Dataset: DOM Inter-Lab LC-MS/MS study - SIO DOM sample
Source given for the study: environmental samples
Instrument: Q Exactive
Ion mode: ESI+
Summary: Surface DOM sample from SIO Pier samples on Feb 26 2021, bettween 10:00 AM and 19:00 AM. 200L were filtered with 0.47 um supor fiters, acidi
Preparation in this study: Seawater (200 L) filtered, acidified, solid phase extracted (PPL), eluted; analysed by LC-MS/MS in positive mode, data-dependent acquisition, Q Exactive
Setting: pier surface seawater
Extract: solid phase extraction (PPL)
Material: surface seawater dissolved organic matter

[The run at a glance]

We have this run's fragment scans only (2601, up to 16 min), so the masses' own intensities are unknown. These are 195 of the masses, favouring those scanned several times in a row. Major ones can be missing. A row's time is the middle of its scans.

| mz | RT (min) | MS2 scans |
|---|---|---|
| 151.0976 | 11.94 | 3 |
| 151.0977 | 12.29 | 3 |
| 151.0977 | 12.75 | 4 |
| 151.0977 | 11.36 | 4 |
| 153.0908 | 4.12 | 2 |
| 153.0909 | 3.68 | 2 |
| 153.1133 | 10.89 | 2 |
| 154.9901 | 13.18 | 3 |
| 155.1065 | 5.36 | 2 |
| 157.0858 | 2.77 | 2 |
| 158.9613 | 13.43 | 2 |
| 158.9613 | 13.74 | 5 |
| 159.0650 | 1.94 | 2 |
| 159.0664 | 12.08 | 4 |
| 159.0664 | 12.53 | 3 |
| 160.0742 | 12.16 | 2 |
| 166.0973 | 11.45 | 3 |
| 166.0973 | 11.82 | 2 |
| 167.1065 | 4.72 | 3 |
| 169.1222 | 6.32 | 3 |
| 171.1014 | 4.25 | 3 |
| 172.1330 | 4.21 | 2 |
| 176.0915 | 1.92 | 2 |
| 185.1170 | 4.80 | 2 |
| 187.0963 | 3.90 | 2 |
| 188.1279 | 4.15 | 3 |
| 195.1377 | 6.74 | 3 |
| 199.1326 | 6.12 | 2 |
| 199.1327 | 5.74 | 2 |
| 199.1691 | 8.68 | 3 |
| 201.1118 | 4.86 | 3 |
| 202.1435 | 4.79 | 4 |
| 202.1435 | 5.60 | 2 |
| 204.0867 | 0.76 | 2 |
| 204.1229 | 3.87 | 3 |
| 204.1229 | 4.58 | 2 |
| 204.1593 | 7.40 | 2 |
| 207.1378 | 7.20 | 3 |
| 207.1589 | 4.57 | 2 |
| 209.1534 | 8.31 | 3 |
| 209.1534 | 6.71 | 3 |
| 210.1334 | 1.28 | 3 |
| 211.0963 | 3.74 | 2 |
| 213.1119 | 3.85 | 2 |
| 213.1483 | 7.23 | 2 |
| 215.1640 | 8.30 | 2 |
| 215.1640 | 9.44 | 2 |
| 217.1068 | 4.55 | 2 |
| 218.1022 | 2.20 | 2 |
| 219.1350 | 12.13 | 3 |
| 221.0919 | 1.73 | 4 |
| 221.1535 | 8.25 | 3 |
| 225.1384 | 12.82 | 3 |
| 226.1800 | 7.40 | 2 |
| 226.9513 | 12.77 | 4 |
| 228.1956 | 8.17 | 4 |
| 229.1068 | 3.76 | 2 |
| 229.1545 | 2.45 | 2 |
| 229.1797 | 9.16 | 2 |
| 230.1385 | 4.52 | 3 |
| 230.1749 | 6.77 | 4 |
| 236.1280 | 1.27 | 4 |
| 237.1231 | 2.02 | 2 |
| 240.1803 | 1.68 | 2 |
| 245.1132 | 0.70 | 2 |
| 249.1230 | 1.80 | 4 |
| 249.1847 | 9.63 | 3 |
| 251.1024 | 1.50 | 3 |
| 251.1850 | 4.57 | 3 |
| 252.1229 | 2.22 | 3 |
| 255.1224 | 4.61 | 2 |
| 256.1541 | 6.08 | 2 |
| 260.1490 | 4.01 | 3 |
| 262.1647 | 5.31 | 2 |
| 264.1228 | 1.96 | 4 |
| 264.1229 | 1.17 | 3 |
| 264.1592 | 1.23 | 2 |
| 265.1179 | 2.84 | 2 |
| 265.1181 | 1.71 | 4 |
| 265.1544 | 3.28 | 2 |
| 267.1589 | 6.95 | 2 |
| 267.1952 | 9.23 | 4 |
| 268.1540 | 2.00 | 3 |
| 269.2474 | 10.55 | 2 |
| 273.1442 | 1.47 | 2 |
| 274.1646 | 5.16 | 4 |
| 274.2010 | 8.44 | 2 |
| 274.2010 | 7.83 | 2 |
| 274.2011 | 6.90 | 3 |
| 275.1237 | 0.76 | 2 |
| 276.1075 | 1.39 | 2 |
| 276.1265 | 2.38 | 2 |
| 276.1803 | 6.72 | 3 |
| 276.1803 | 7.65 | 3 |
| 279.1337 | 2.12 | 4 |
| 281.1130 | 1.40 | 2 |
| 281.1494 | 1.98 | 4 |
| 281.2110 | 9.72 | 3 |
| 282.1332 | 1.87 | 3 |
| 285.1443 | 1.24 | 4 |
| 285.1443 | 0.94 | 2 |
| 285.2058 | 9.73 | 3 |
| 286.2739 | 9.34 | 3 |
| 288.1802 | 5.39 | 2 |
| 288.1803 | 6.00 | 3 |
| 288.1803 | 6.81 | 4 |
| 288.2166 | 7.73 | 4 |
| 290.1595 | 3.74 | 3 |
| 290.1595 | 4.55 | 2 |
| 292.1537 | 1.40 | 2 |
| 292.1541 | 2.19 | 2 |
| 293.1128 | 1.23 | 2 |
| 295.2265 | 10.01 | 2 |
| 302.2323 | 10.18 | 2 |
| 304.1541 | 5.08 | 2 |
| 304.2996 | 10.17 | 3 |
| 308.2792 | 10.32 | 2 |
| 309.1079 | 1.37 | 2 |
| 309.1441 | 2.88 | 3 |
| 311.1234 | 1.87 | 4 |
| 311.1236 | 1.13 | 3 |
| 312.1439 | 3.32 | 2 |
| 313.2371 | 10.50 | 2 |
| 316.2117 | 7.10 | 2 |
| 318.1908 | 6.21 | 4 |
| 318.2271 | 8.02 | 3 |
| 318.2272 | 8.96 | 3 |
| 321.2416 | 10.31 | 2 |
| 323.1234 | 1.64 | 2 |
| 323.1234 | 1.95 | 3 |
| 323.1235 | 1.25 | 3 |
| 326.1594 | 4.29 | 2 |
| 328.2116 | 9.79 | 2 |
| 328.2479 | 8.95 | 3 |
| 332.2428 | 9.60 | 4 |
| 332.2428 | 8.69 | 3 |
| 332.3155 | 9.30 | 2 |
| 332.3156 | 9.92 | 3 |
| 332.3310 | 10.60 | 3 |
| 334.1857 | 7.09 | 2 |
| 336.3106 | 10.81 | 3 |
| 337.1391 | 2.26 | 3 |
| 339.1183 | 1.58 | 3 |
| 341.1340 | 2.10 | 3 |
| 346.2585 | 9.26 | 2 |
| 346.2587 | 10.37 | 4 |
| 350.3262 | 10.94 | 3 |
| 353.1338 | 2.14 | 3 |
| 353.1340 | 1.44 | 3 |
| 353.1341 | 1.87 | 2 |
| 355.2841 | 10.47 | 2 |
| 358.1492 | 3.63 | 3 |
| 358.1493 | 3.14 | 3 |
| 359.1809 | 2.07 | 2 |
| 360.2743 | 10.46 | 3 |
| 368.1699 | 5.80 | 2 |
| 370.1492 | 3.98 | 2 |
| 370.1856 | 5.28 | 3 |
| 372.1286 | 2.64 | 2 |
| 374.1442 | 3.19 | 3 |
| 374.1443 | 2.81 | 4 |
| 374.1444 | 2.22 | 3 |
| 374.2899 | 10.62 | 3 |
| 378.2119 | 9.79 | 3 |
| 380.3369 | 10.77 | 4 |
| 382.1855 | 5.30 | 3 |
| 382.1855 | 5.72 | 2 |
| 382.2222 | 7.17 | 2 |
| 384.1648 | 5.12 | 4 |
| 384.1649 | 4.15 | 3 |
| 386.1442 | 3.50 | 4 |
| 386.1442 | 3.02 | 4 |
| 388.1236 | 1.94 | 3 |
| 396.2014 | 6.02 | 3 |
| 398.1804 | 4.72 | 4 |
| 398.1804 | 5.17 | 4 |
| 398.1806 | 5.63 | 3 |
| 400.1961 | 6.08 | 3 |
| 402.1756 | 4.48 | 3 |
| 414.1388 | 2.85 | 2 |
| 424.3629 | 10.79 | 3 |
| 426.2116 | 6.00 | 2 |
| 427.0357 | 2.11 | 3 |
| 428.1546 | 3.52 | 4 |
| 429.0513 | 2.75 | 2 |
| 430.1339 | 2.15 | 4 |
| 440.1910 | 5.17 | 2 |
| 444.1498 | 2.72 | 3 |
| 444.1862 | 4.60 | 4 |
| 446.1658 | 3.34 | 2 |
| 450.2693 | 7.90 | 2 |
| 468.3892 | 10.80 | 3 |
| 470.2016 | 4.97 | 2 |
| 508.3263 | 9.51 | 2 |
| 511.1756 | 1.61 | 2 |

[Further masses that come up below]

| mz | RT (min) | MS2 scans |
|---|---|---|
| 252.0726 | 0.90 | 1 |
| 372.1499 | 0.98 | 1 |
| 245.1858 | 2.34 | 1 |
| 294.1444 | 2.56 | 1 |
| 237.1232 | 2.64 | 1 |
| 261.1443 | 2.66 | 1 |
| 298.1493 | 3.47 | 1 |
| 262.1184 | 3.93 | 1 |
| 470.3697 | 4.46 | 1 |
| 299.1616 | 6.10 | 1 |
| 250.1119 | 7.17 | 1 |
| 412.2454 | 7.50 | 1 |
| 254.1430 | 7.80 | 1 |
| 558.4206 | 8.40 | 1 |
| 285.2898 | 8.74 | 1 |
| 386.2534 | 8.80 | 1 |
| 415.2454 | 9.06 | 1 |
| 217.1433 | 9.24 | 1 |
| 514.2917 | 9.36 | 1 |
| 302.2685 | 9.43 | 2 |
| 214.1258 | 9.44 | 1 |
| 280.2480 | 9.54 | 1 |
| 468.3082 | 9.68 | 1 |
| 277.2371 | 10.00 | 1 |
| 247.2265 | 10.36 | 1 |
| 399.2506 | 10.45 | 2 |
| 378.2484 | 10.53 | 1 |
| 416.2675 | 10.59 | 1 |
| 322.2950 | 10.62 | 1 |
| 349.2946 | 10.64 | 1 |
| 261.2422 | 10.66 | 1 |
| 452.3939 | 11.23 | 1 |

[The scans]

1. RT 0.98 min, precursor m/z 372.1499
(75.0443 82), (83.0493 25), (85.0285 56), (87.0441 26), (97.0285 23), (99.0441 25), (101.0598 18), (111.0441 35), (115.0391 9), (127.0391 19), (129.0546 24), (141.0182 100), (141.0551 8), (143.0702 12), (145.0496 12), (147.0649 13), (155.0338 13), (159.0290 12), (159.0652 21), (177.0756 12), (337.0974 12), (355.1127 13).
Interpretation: [M+NH4]+ of C13H22O11; a weak lead is COC1OC(C(=O)O)C(OC2OC(C)C(O)C(O)C2O)C(O)C1O or something close to it. Class: Organooxygen compounds.
Annotated peaks: 177.0756: C7H13O5+; 159.0652: C7H11O4+; 159.0290: C6H7O5+; 155.0338: C7H7O4+; 147.0649: C6H11O4+; 145.0496: C6H9O4+; 143.0702: C7H11O3+; 141.0551: C7H9O3+; 141.0182: C6H5O4+; 129.0546: C6H9O3+; 127.0391: C6H7O3+; 115.0391: C5H7O3+; 111.0441: C6H7O2+; 101.0598: C5H9O2+; 99.0441: C5H7O2+; 97.0285: C5H5O2+; 87.0441: C4H7O2+; 85.0285: C4H5O2+; 83.0493: C5H7O+; 75.0443: C3H7O2+

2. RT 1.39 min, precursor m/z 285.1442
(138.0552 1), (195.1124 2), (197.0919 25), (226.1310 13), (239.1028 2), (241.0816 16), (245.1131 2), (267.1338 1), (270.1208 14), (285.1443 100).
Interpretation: C13H20N2O5, seen as [M+H]+. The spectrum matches Palythene, CC=CNC1=C(OC)C(=NCC(=O)O)CC(O)(CO)C1 (MSI level 2). The isomer CCC=NC1=C(OC)C(=NCC(=O)O)CC(O)(CO)C1 fits about as well. Class: Carboxylic acids and derivatives.
Annotated peaks: 285.1443: C13H21N2O5+ (precursor); 270.1208: C12H18N2O5+•; 267.1338: C13H19N2O4+ (loss of H2O); 241.0816: C10H13N2O5+ (loss of C3H8); 239.1028: C11H15N2O4+ (loss of C2H6O); 226.1310: C11H18N2O3+•; 197.0919: C9H13N2O3+ (loss of C4H8O2); 195.1124: C10H15N2O2+ (loss of C3H6O3); 138.0552: C7H8NO2+

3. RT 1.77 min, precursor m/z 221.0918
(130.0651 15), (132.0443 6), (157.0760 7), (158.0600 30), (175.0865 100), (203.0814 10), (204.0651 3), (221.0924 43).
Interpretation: Tentatively Oxindolylalanine, NC(CC1C(=O)Nc2ccccc21)C(=O)O (C11H12N2O3, [M+H]+). Class: Indoles and derivatives.
Chance of each structure for C11H12N2O3 [M+H]+: Oxindolylalanine, NC(CC1C(=O)Nc2ccccc21)C(=O)O, p=0.64; O=C(O)C1CC2c3ccccc3NOC2N1, p=0.04; 2-(3-amino-2-oxo-3,4-dihydro-1H-quinolin-4-yl)acetic acid, NC1C(=O)Nc2ccccc2C1CC(=O)O, p=0.04; O=C(O)C1CC2(O)c3ccccc3NC2N1, p=0.03; something else, p=0.25
Annotated peaks: 221.0924: C11H13N2O3+ (precursor); 203.0814: C11H11N2O2+ (loss of H2O); 175.0865: C10H11N2O+ (loss of CH2O2); 158.0600: C10H8NO+ (loss of CH5NO2); 157.0760: C10H9N2+ (loss of CH2O2 + H2O); 132.0443: C8H6NO+ (loss of C3H7NO2); 130.0651: C9H8N+ (loss of C2H5NO3)

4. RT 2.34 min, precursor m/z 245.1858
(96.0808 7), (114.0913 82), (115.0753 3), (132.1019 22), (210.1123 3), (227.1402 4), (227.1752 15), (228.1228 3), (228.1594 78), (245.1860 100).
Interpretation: [M+H]+ of C12H24N2O3, probably N-(6-aminohexanoyl)-6-aminohexanoic acid, NCCCCCC(=O)NCCCCCC(=O)O. Class: Fatty Acyls.
Chance of each structure for C12H24N2O3 [M+H]+: N-(6-aminohexanoyl)-6-aminohexanoic acid, NCCCCCC(=O)NCCCCCC(=O)O, p=0.74; something else, p=0.26
Annotated peaks: 245.1860: C12H25N2O3+ (precursor); 228.1594: C12H22NO3+ (loss of NH3); 227.1752: C12H23N2O2+ (loss of H2O); 132.1019: C6H14NO2+ (*NCCCCCC(=O)O); 115.0753: C6H11O2+ (*CCCCCC(=O)O); 114.0913: C6H12NO+ (*C(=O)CCCCCN); 96.0808: C6H10N+

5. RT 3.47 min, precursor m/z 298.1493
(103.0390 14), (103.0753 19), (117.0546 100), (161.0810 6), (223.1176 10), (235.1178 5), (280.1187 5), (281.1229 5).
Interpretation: Tentatively COC(=O)COCCOCCOCCOCC(=O)O (C11H20O8, [M+NH4]+). Class: Carboxylic acids and derivatives.
Chance of each structure for C11H20O8 [M+NH4]+: COC(=O)COCCOCCOCCOCC(=O)O, p=0.57; something else, p=0.43
Annotated peaks: 281.1229: C11H21O8+ (loss of NH3); 235.1178: C10H19O6+ (loss of CH5NO2); 223.1176: C9H19O6+ (loss of C2H5NO2); 161.0810: C7H13O4+; 117.0546: C5H9O3+; 103.0753: C5H11O2+; 103.0390: C4H7O3+

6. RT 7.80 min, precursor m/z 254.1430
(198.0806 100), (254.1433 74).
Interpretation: Putatively Irgarol (C11H19N5S, [M+H]+): CSc1nc(NC2CC2)nc(NC(C)(C)C)n1. Class: Organoheterocyclic compounds / Triazines.
Annotated peaks: 254.1433: C11H20N5S+ (precursor); 198.0806: C7H12N5S+ (*Nc1nc(NC2CC2)nc(SC)n1)

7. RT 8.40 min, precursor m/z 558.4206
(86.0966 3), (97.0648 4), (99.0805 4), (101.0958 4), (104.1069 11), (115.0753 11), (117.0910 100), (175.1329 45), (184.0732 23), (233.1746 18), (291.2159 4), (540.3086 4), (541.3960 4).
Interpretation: Tentatively PPG (9), CC(O)COC(C)COC(C)COC(C)COC(C)COC(C)COC(C)COC(C)COC(C)CO (C27H56O10, [M+NH4]+).
Chance of each structure for C27H56O10 [M+NH4]+: PPG (9), CC(O)COC(C)COC(C)COC(C)COC(C)COC(C)COC(C)COC(C)COC(C)CO, p=0.65; something else, p=0.35
Annotated peaks: 291.2159: C15H31O5+; 233.1746: C12H25O4+; 175.1329: C9H19O3+; 117.0910: C6H13O2+; 115.0753: C6H11O2+

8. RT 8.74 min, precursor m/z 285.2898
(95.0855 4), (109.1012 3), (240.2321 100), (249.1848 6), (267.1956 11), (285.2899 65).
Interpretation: [M+H]+ of C17H36N2O; probably N-[3-(Dimethylamino)propyl]dodecanamide, CCCCCCCCCCCC(=O)NCCCN(C)C or a near isomer.
Annotated peaks: 285.2899: C17H37N2O+ (precursor); 240.2321: C15H30NO+ (loss of C2H7N); 95.0855: C7H11+

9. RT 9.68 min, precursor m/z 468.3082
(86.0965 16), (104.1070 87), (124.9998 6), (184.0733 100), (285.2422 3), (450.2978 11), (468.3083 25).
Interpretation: Level 3: LPC 14:0 | C22H46NO7P | [M+H]+. Branching and the place of the chain on the backbone are not determined.
Annotated peaks: 468.3083: C22H47NO7P+ (precursor); 450.2978: C22H45NO6P+ (loss of H2O); 184.0733: C5H15NO4P+; 124.9998: C2H6O4P+; 104.1070: C5H14NO+; 86.0965: C5H12N+

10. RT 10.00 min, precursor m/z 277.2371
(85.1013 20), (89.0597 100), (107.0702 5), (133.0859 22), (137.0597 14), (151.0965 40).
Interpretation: [M+H]+ of C15H32O4, probably 2-[2-(2-nonoxyethoxy)ethoxy]ethanol, CCCCCCCCCOCCOCCOCCO.
Chance of each structure for C15H32O4 [M+H]+: 2-[2-(2-nonoxyethoxy)ethoxy]ethanol, CCCCCCCCCOCCOCCOCCO, p=0.72; 2-[2-[2-(2-methyloctoxy)ethoxy]ethoxy]ethanol, CCCCCCC(C)COCCOCCOCCO, p=0.03; something else, p=0.25
Annotated peaks: 151.0965: C6H15O4+ (*OCCOCCOCCO); 107.0702: C4H11O3+ (*OCCOCCO); 85.1013: C6H13+ (*CCCCCC)

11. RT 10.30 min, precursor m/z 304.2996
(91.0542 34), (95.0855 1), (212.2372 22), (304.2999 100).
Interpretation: [M]+ of C21H38N: Benzododecinium, CCCCCCCCCCCC[N+](C)(C)Cc1ccccc1, or an isomer much like it.
Annotated peaks: 304.2999: C21H38N+ (precursor); 212.2372: C14H30N+ (loss of C7H8); 91.0542: C7H7+

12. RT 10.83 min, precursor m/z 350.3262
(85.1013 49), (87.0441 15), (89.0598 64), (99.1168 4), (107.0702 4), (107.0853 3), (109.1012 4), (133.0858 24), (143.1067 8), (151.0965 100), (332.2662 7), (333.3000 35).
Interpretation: [M+NH4]+ of C19H40O4; a weak lead is 2-[2-(2-tridecoxyethoxy)ethoxy]ethanol, CCCCCCCCCCCCCOCCOCCOCCO or something close to it. Class: Organooxygen compounds.
Annotated peaks: 333.3000: C19H41O4+ (loss of NH3); 151.0965: C6H15O4+; 143.1067: C8H15O2+; 87.0441: C4H7O2+; 85.1013: C6H13+

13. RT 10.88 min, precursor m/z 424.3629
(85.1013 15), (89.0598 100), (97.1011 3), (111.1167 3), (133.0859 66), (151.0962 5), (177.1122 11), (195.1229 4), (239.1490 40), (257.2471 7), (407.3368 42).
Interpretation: [M+NH4]+ of C22H46O6; probably Laureth-5, CCCCCCCCCCCCOCCOCCOCCOCCOCCO or a near isomer. Class: Organooxygen compounds.
Annotated peaks: 407.3368: C22H47O6+ (loss of NH3); 239.1490: C10H23O6+; 151.0962: C6H15O4+; 85.1013: C6H13+

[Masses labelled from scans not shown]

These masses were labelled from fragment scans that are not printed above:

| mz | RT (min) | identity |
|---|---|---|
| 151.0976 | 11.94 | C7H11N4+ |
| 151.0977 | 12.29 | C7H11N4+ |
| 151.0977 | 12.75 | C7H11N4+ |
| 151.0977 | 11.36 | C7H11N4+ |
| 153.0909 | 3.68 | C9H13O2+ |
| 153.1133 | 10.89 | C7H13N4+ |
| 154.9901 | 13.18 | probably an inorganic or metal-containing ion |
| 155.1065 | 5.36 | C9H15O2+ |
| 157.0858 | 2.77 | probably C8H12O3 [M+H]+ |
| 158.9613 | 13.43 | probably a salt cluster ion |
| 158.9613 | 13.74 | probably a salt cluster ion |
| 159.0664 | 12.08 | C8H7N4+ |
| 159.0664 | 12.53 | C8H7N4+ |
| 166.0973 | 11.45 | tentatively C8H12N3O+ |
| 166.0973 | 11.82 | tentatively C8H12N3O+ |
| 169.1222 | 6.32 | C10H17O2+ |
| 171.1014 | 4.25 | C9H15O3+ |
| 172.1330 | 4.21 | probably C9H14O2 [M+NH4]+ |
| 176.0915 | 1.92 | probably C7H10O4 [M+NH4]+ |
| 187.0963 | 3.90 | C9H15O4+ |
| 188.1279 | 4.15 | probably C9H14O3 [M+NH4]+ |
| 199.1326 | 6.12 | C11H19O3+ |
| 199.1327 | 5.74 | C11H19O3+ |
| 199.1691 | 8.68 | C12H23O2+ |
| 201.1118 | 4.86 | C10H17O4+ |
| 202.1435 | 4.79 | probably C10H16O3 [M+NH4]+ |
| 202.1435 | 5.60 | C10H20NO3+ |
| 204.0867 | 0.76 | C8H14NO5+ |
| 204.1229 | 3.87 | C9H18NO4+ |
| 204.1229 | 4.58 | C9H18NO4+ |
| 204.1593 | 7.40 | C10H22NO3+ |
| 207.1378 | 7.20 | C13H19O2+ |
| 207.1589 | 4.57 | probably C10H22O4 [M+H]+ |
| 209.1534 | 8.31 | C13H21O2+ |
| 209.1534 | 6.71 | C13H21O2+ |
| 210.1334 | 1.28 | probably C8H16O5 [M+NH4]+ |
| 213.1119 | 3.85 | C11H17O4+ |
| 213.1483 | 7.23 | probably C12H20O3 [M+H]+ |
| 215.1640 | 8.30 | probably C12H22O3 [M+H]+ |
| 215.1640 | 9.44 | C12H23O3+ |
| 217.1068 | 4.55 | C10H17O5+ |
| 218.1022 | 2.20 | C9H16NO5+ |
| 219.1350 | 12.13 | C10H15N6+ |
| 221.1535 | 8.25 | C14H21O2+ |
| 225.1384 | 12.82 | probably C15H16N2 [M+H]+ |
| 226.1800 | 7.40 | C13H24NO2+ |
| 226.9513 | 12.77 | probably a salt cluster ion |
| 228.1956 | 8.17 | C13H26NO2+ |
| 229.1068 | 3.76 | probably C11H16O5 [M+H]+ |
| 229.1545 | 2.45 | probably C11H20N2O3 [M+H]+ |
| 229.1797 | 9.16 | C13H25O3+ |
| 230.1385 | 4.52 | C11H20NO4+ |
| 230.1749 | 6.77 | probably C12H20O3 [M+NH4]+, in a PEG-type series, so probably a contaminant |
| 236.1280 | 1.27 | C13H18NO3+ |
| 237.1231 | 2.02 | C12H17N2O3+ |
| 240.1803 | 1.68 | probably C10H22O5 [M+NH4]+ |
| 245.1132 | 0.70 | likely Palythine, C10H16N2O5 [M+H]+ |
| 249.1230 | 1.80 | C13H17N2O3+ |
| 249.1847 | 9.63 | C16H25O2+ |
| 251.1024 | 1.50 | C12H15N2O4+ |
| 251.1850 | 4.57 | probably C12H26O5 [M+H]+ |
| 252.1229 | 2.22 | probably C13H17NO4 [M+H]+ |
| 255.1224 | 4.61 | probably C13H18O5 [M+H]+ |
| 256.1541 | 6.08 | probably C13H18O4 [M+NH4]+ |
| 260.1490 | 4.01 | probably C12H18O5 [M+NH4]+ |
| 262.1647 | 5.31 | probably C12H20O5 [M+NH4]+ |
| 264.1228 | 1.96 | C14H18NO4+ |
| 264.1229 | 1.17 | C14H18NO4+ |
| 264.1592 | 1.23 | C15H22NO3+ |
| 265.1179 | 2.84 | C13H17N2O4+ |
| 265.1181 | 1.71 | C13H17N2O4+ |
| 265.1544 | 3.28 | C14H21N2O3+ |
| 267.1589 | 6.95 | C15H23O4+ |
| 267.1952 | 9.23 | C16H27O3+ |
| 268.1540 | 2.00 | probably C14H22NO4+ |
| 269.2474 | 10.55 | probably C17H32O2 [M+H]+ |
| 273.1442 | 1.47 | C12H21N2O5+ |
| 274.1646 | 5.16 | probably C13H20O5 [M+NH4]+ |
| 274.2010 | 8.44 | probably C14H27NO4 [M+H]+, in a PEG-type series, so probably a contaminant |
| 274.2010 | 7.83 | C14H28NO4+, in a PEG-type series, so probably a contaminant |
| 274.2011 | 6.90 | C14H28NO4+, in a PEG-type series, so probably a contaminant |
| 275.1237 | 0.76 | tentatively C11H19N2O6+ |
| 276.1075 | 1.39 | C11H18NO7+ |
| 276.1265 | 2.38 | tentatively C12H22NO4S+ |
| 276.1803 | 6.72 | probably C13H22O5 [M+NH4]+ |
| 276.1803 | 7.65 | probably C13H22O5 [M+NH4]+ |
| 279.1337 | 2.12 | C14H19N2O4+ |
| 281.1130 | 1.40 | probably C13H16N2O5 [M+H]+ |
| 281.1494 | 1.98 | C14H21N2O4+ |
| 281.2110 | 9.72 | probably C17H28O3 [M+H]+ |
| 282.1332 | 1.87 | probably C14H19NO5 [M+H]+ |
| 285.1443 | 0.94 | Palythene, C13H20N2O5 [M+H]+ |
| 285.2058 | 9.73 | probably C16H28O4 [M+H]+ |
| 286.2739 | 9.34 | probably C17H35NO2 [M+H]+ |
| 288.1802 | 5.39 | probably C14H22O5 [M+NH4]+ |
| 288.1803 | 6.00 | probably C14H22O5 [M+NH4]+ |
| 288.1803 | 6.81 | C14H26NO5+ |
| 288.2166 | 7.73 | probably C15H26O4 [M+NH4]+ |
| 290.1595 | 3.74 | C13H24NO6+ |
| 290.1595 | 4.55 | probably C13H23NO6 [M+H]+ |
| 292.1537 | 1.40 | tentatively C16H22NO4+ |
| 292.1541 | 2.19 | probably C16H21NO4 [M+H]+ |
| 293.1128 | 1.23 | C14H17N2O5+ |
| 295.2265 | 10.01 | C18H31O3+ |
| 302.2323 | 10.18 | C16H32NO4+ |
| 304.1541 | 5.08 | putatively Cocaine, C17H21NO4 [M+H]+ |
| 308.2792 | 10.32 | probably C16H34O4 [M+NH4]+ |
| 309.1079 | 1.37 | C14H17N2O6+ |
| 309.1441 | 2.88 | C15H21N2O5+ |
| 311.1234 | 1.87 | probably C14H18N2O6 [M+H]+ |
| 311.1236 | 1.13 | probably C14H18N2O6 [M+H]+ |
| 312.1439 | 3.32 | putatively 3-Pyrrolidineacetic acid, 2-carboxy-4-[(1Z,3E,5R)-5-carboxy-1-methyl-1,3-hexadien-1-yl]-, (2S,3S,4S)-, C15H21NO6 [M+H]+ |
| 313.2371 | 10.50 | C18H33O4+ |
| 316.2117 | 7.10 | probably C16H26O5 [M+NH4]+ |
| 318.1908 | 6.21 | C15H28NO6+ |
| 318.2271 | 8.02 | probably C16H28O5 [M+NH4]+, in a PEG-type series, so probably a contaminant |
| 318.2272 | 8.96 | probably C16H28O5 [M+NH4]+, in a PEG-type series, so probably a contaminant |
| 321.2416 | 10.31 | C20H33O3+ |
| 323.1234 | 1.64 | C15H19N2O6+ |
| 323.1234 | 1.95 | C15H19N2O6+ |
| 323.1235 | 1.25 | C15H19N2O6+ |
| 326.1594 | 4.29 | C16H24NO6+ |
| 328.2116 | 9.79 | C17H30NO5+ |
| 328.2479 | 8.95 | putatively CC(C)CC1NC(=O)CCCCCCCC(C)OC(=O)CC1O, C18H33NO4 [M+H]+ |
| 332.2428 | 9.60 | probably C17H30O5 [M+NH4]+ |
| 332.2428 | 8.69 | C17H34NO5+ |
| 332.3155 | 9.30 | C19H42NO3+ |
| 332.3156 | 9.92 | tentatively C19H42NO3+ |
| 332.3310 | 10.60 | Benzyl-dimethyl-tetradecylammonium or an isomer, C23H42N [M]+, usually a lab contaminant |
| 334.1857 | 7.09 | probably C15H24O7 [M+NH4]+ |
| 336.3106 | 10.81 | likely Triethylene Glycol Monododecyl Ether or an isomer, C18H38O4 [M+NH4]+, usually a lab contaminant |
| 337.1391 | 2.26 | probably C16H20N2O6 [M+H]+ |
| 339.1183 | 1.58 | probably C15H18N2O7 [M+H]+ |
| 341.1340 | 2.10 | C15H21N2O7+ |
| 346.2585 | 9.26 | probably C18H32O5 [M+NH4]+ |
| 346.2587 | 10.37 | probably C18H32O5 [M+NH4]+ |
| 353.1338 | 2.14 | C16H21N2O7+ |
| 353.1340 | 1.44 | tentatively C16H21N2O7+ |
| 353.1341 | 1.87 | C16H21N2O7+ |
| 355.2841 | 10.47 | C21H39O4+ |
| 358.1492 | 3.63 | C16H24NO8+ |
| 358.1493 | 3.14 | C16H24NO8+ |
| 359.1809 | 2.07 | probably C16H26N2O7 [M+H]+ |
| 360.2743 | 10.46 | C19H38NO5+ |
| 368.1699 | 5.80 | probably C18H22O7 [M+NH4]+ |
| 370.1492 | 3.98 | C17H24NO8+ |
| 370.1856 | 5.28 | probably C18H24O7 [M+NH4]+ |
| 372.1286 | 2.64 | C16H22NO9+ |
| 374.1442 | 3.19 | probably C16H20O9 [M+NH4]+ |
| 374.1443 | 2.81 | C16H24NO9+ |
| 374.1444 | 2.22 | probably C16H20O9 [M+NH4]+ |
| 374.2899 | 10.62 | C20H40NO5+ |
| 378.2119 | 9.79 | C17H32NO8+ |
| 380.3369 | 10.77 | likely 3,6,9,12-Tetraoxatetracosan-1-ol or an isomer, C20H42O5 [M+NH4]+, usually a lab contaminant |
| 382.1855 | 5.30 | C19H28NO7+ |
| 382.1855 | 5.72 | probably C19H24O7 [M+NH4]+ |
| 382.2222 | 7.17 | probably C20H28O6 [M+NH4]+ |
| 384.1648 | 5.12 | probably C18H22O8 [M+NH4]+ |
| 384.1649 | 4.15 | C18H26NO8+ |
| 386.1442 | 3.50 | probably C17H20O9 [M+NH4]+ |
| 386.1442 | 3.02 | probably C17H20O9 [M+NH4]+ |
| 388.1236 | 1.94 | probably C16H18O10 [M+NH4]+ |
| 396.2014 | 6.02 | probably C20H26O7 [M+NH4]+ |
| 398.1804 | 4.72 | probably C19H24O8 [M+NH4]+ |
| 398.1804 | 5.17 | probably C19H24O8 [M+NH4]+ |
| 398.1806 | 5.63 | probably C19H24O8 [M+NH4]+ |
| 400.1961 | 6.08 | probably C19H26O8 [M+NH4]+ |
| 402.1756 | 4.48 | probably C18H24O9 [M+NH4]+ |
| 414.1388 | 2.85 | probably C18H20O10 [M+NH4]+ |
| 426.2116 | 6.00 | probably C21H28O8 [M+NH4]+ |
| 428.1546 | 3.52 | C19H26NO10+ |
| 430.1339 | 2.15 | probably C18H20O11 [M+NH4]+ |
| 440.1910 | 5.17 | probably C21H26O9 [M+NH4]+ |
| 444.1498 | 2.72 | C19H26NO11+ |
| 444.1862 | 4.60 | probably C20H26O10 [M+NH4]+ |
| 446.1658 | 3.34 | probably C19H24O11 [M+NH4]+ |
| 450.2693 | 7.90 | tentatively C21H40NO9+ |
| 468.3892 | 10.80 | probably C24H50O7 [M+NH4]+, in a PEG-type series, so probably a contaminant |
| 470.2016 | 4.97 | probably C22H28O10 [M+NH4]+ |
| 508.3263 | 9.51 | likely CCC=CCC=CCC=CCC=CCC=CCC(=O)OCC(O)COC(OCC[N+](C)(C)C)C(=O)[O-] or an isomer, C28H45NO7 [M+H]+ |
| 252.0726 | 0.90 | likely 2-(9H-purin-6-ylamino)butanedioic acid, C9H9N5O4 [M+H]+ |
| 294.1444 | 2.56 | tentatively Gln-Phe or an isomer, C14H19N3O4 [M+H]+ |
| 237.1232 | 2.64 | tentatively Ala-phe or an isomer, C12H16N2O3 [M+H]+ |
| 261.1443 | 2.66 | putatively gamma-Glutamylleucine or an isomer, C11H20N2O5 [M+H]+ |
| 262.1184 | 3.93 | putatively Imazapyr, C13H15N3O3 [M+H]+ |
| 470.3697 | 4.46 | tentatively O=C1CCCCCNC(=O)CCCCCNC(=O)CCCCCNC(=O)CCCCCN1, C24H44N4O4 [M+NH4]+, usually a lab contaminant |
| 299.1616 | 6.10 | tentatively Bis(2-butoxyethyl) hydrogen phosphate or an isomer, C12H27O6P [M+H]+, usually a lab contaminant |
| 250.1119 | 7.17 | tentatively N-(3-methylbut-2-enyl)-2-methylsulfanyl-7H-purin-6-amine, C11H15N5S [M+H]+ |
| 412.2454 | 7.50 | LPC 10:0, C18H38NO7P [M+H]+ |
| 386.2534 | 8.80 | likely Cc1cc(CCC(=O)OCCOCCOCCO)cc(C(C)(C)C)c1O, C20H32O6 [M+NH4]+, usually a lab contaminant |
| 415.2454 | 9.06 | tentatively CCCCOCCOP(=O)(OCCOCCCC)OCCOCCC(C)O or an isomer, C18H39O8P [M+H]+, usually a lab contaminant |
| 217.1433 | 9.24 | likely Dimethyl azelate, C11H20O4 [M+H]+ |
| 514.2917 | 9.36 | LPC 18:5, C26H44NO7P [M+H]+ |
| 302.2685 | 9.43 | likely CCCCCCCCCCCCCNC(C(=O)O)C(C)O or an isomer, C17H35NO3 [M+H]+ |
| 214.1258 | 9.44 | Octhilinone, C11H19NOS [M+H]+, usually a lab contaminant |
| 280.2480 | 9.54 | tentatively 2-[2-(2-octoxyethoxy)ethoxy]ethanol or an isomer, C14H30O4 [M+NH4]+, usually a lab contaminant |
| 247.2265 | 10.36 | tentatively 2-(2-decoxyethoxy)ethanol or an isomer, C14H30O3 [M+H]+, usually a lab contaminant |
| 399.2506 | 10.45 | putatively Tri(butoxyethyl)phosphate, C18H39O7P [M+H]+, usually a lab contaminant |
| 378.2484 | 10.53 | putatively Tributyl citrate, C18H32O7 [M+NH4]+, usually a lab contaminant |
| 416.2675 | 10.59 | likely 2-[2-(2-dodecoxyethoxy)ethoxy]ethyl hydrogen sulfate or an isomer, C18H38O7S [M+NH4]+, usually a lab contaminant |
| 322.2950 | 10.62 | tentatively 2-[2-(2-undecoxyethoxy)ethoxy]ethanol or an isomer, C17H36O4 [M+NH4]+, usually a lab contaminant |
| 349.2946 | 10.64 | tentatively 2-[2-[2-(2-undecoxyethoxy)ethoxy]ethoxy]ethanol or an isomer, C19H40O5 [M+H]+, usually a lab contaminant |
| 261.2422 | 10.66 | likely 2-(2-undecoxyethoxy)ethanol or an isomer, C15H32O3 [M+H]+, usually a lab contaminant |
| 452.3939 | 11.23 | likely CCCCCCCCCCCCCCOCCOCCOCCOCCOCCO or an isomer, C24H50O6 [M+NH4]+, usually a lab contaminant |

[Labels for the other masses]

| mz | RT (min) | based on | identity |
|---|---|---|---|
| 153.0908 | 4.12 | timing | probably [M+H-H2O]+ of the molecule that gives 188.1279 (C9H14O3) |
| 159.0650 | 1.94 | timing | probably [M+H]+ of the molecule that gives 176.0915 (C7H10O4) |
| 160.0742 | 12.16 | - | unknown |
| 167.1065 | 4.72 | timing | probably [M+H-H2O]+ of the molecule that gives 202.1435 (C10H16O3) |
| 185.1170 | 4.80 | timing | probably [M+H]+ of the molecule that gives 202.1435 (C10H16O3) |
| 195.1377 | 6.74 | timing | probably [M+H-H2O]+ of the molecule that gives 230.1749 (C12H20O3), in a PEG-type series, so probably a contaminant |
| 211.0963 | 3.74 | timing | probably [M+H-H2O]+ of the molecule that gives 229.1068 (C11H16O5) |
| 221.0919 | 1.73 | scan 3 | tentatively Oxindolylalanine, C11H12N2O3 [M+H]+ |
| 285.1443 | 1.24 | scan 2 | putatively Palythene or an isomer, C13H20N2O5 [M+H]+ |
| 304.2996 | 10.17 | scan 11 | Benzododecinium or an isomer, C21H38N [M]+, usually a lab contaminant |
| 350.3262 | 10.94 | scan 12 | tentatively 2-[2-(2-tridecoxyethoxy)ethoxy]ethanol or an isomer, C19H40O4 [M+NH4]+, usually a lab contaminant |
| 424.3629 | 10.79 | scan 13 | likely Laureth-5 or an isomer, C22H46O6 [M+NH4]+, usually a lab contaminant |
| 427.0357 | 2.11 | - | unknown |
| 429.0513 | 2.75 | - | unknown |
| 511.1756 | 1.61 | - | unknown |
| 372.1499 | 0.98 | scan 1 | tentatively COC1OC(C(=O)O)C(OC2OC(C)C(O)C(O)C2O)C(O)C1O or an isomer, C13H22O11 [M+NH4]+ |
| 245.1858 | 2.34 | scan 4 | likely N-(6-aminohexanoyl)-6-aminohexanoic acid, C12H24N2O3 [M+H]+, usually a lab contaminant |
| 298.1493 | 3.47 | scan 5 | tentatively COC(=O)COCCOCCOCCOCC(=O)O, C11H20O8 [M+NH4]+, usually a lab contaminant |
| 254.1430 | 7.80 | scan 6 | putatively Irgarol, C11H19N5S [M+H]+ |
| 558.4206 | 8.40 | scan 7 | tentatively PPG (9), C27H56O10 [M+NH4]+, usually a lab contaminant |
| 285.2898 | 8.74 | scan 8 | likely N-[3-(Dimethylamino)propyl]dodecanamide or an isomer, C17H36N2O [M+H]+, usually a lab contaminant |
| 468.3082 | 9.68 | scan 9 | LPC 14:0, C22H46NO7P [M+H]+ |
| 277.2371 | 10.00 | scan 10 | likely 2-[2-(2-nonoxyethoxy)ethoxy]ethanol, C15H32O4 [M+H]+, usually a lab contaminant |

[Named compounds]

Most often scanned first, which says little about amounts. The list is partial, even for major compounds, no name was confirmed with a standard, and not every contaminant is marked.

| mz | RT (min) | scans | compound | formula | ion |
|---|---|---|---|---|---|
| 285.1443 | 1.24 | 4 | putatively Palythene or an isomer | C13H20N2O5 | [M+H]+ |
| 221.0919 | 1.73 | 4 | tentatively Oxindolylalanine | C11H12N2O3 | [M+H]+ |
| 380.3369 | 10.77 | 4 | likely 3,6,9,12-Tetraoxatetracosan-1-ol or an isomer, usually a lab contaminant | C20H42O5 | [M+NH4]+ |
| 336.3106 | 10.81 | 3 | likely Triethylene Glycol Monododecyl Ether or an isomer, usually a lab contaminant | C18H38O4 | [M+NH4]+ |
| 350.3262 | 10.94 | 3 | tentatively 2-[2-(2-tridecoxyethoxy)ethoxy]ethanol or an isomer, usually a lab contaminant | C19H40O4 | [M+NH4]+ |
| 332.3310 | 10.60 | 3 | Benzyl-dimethyl-tetradecylammonium or an isomer, usually a lab contaminant | C23H42N | [M]+ |
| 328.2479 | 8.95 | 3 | putatively CC(C)CC1NC(=O)CCCCCCCC(C)OC(=O)CC1O | C18H33NO4 | [M+H]+ |
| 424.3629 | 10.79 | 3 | likely Laureth-5 or an isomer, usually a lab contaminant | C22H46O6 | [M+NH4]+ |
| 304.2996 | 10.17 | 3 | Benzododecinium or an isomer, usually a lab contaminant | C21H38N | [M]+ |
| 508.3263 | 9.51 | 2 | likely CCC=CCC=CCC=CCC=CCC=CCC(=O)OCC(O)COC(OCC[N+](C)(C)C)C(=O)[O-] or an isomer | C28H45NO7 | [M+H]+ |
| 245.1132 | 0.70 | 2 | likely Palythine | C10H16N2O5 | [M+H]+ |
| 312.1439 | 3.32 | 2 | putatively 3-Pyrrolidineacetic acid, 2-carboxy-4-[(1Z,3E,5R)-5-carboxy-1-methyl-1,3-hexadien-1-yl]-, (2S,3S,4S)- | C15H21NO6 | [M+H]+ |
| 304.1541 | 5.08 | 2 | putatively Cocaine | C17H21NO4 | [M+H]+ |
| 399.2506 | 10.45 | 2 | putatively Tri(butoxyethyl)phosphate, usually a lab contaminant | C18H39O7P | [M+H]+ |
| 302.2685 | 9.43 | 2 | likely CCCCCCCCCCCCCNC(C(=O)O)C(C)O or an isomer | C17H35NO3 | [M+H]+ |
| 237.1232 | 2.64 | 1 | tentatively Ala-phe or an isomer | C12H16N2O3 | [M+H]+ |
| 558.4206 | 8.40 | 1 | tentatively PPG (9), usually a lab contaminant | C27H56O10 | [M+NH4]+ |
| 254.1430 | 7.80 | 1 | putatively Irgarol | C11H19N5S | [M+H]+ |
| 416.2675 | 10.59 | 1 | likely 2-[2-(2-dodecoxyethoxy)ethoxy]ethyl hydrogen sulfate or an isomer, usually a lab contaminant | C18H38O7S | [M+NH4]+ |
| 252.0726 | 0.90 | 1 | likely 2-(9H-purin-6-ylamino)butanedioic acid | C9H9N5O4 | [M+H]+ |
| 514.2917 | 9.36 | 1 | LPC 18:5 | C26H44NO7P | [M+H]+ |
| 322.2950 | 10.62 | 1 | tentatively 2-[2-(2-undecoxyethoxy)ethoxy]ethanol or an isomer, usually a lab contaminant | C17H36O4 | [M+NH4]+ |
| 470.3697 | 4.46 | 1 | tentatively O=C1CCCCCNC(=O)CCCCCNC(=O)CCCCCNC(=O)CCCCCN1, usually a lab contaminant | C24H44N4O4 | [M+NH4]+ |
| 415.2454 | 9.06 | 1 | tentatively CCCCOCCOP(=O)(OCCOCCCC)OCCOCCC(C)O or an isomer, usually a lab contaminant | C18H39O8P | [M+H]+ |
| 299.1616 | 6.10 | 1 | tentatively Bis(2-butoxyethyl) hydrogen phosphate or an isomer, usually a lab contaminant | C12H27O6P | [M+H]+ |
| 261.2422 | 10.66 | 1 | likely 2-(2-undecoxyethoxy)ethanol or an isomer, usually a lab contaminant | C15H32O3 | [M+H]+ |
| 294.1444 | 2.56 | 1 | tentatively Gln-Phe or an isomer | C14H19N3O4 | [M+H]+ |
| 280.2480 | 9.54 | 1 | tentatively 2-[2-(2-octoxyethoxy)ethoxy]ethanol or an isomer, usually a lab contaminant | C14H30O4 | [M+NH4]+ |
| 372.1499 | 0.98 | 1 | tentatively COC1OC(C(=O)O)C(OC2OC(C)C(O)C(O)C2O)C(O)C1O or an isomer | C13H22O11 | [M+NH4]+ |
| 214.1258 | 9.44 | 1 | Octhilinone, usually a lab contaminant | C11H19NOS | [M+H]+ |
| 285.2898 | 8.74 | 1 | likely N-[3-(Dimethylamino)propyl]dodecanamide or an isomer, usually a lab contaminant | C17H36N2O | [M+H]+ |
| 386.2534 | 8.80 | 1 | likely Cc1cc(CCC(=O)OCCOCCOCCO)cc(C(C)(C)C)c1O, usually a lab contaminant | C20H32O6 | [M+NH4]+ |
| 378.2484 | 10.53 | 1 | putatively Tributyl citrate, usually a lab contaminant | C18H32O7 | [M+NH4]+ |
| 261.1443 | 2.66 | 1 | putatively gamma-Glutamylleucine or an isomer | C11H20N2O5 | [M+H]+ |
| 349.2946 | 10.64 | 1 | tentatively 2-[2-[2-(2-undecoxyethoxy)ethoxy]ethoxy]ethanol or an isomer, usually a lab contaminant | C19H40O5 | [M+H]+ |
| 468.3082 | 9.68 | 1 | LPC 14:0 | C22H46NO7P | [M+H]+ |
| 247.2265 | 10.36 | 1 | tentatively 2-(2-decoxyethoxy)ethanol or an isomer, usually a lab contaminant | C14H30O3 | [M+H]+ |
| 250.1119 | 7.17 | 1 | tentatively N-(3-methylbut-2-enyl)-2-methylsulfanyl-7H-purin-6-amine | C11H15N5S | [M+H]+ |
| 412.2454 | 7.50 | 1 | LPC 10:0 | C18H38NO7P | [M+H]+ |
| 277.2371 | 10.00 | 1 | likely 2-[2-(2-nonoxyethoxy)ethoxy]ethanol, usually a lab contaminant | C15H32O4 | [M+H]+ |
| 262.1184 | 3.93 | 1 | putatively Imazapyr | C13H15N3O3 | [M+H]+ |
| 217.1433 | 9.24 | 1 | likely Dimethyl azelate | C11H20O4 | [M+H]+ |
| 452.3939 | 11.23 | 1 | likely CCCCCCCCCCCCCCOCCOCCOCCOCCOCCO or an isomer, usually a lab contaminant | C24H50O6 | [M+NH4]+ |
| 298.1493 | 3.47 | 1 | tentatively COC(=O)COCCOCCOCCOCC(=O)O, usually a lab contaminant | C11H20O8 | [M+NH4]+ |
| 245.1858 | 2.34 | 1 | likely N-(6-aminohexanoyl)-6-aminohexanoic acid, usually a lab contaminant | C12H24N2O3 | [M+H]+ |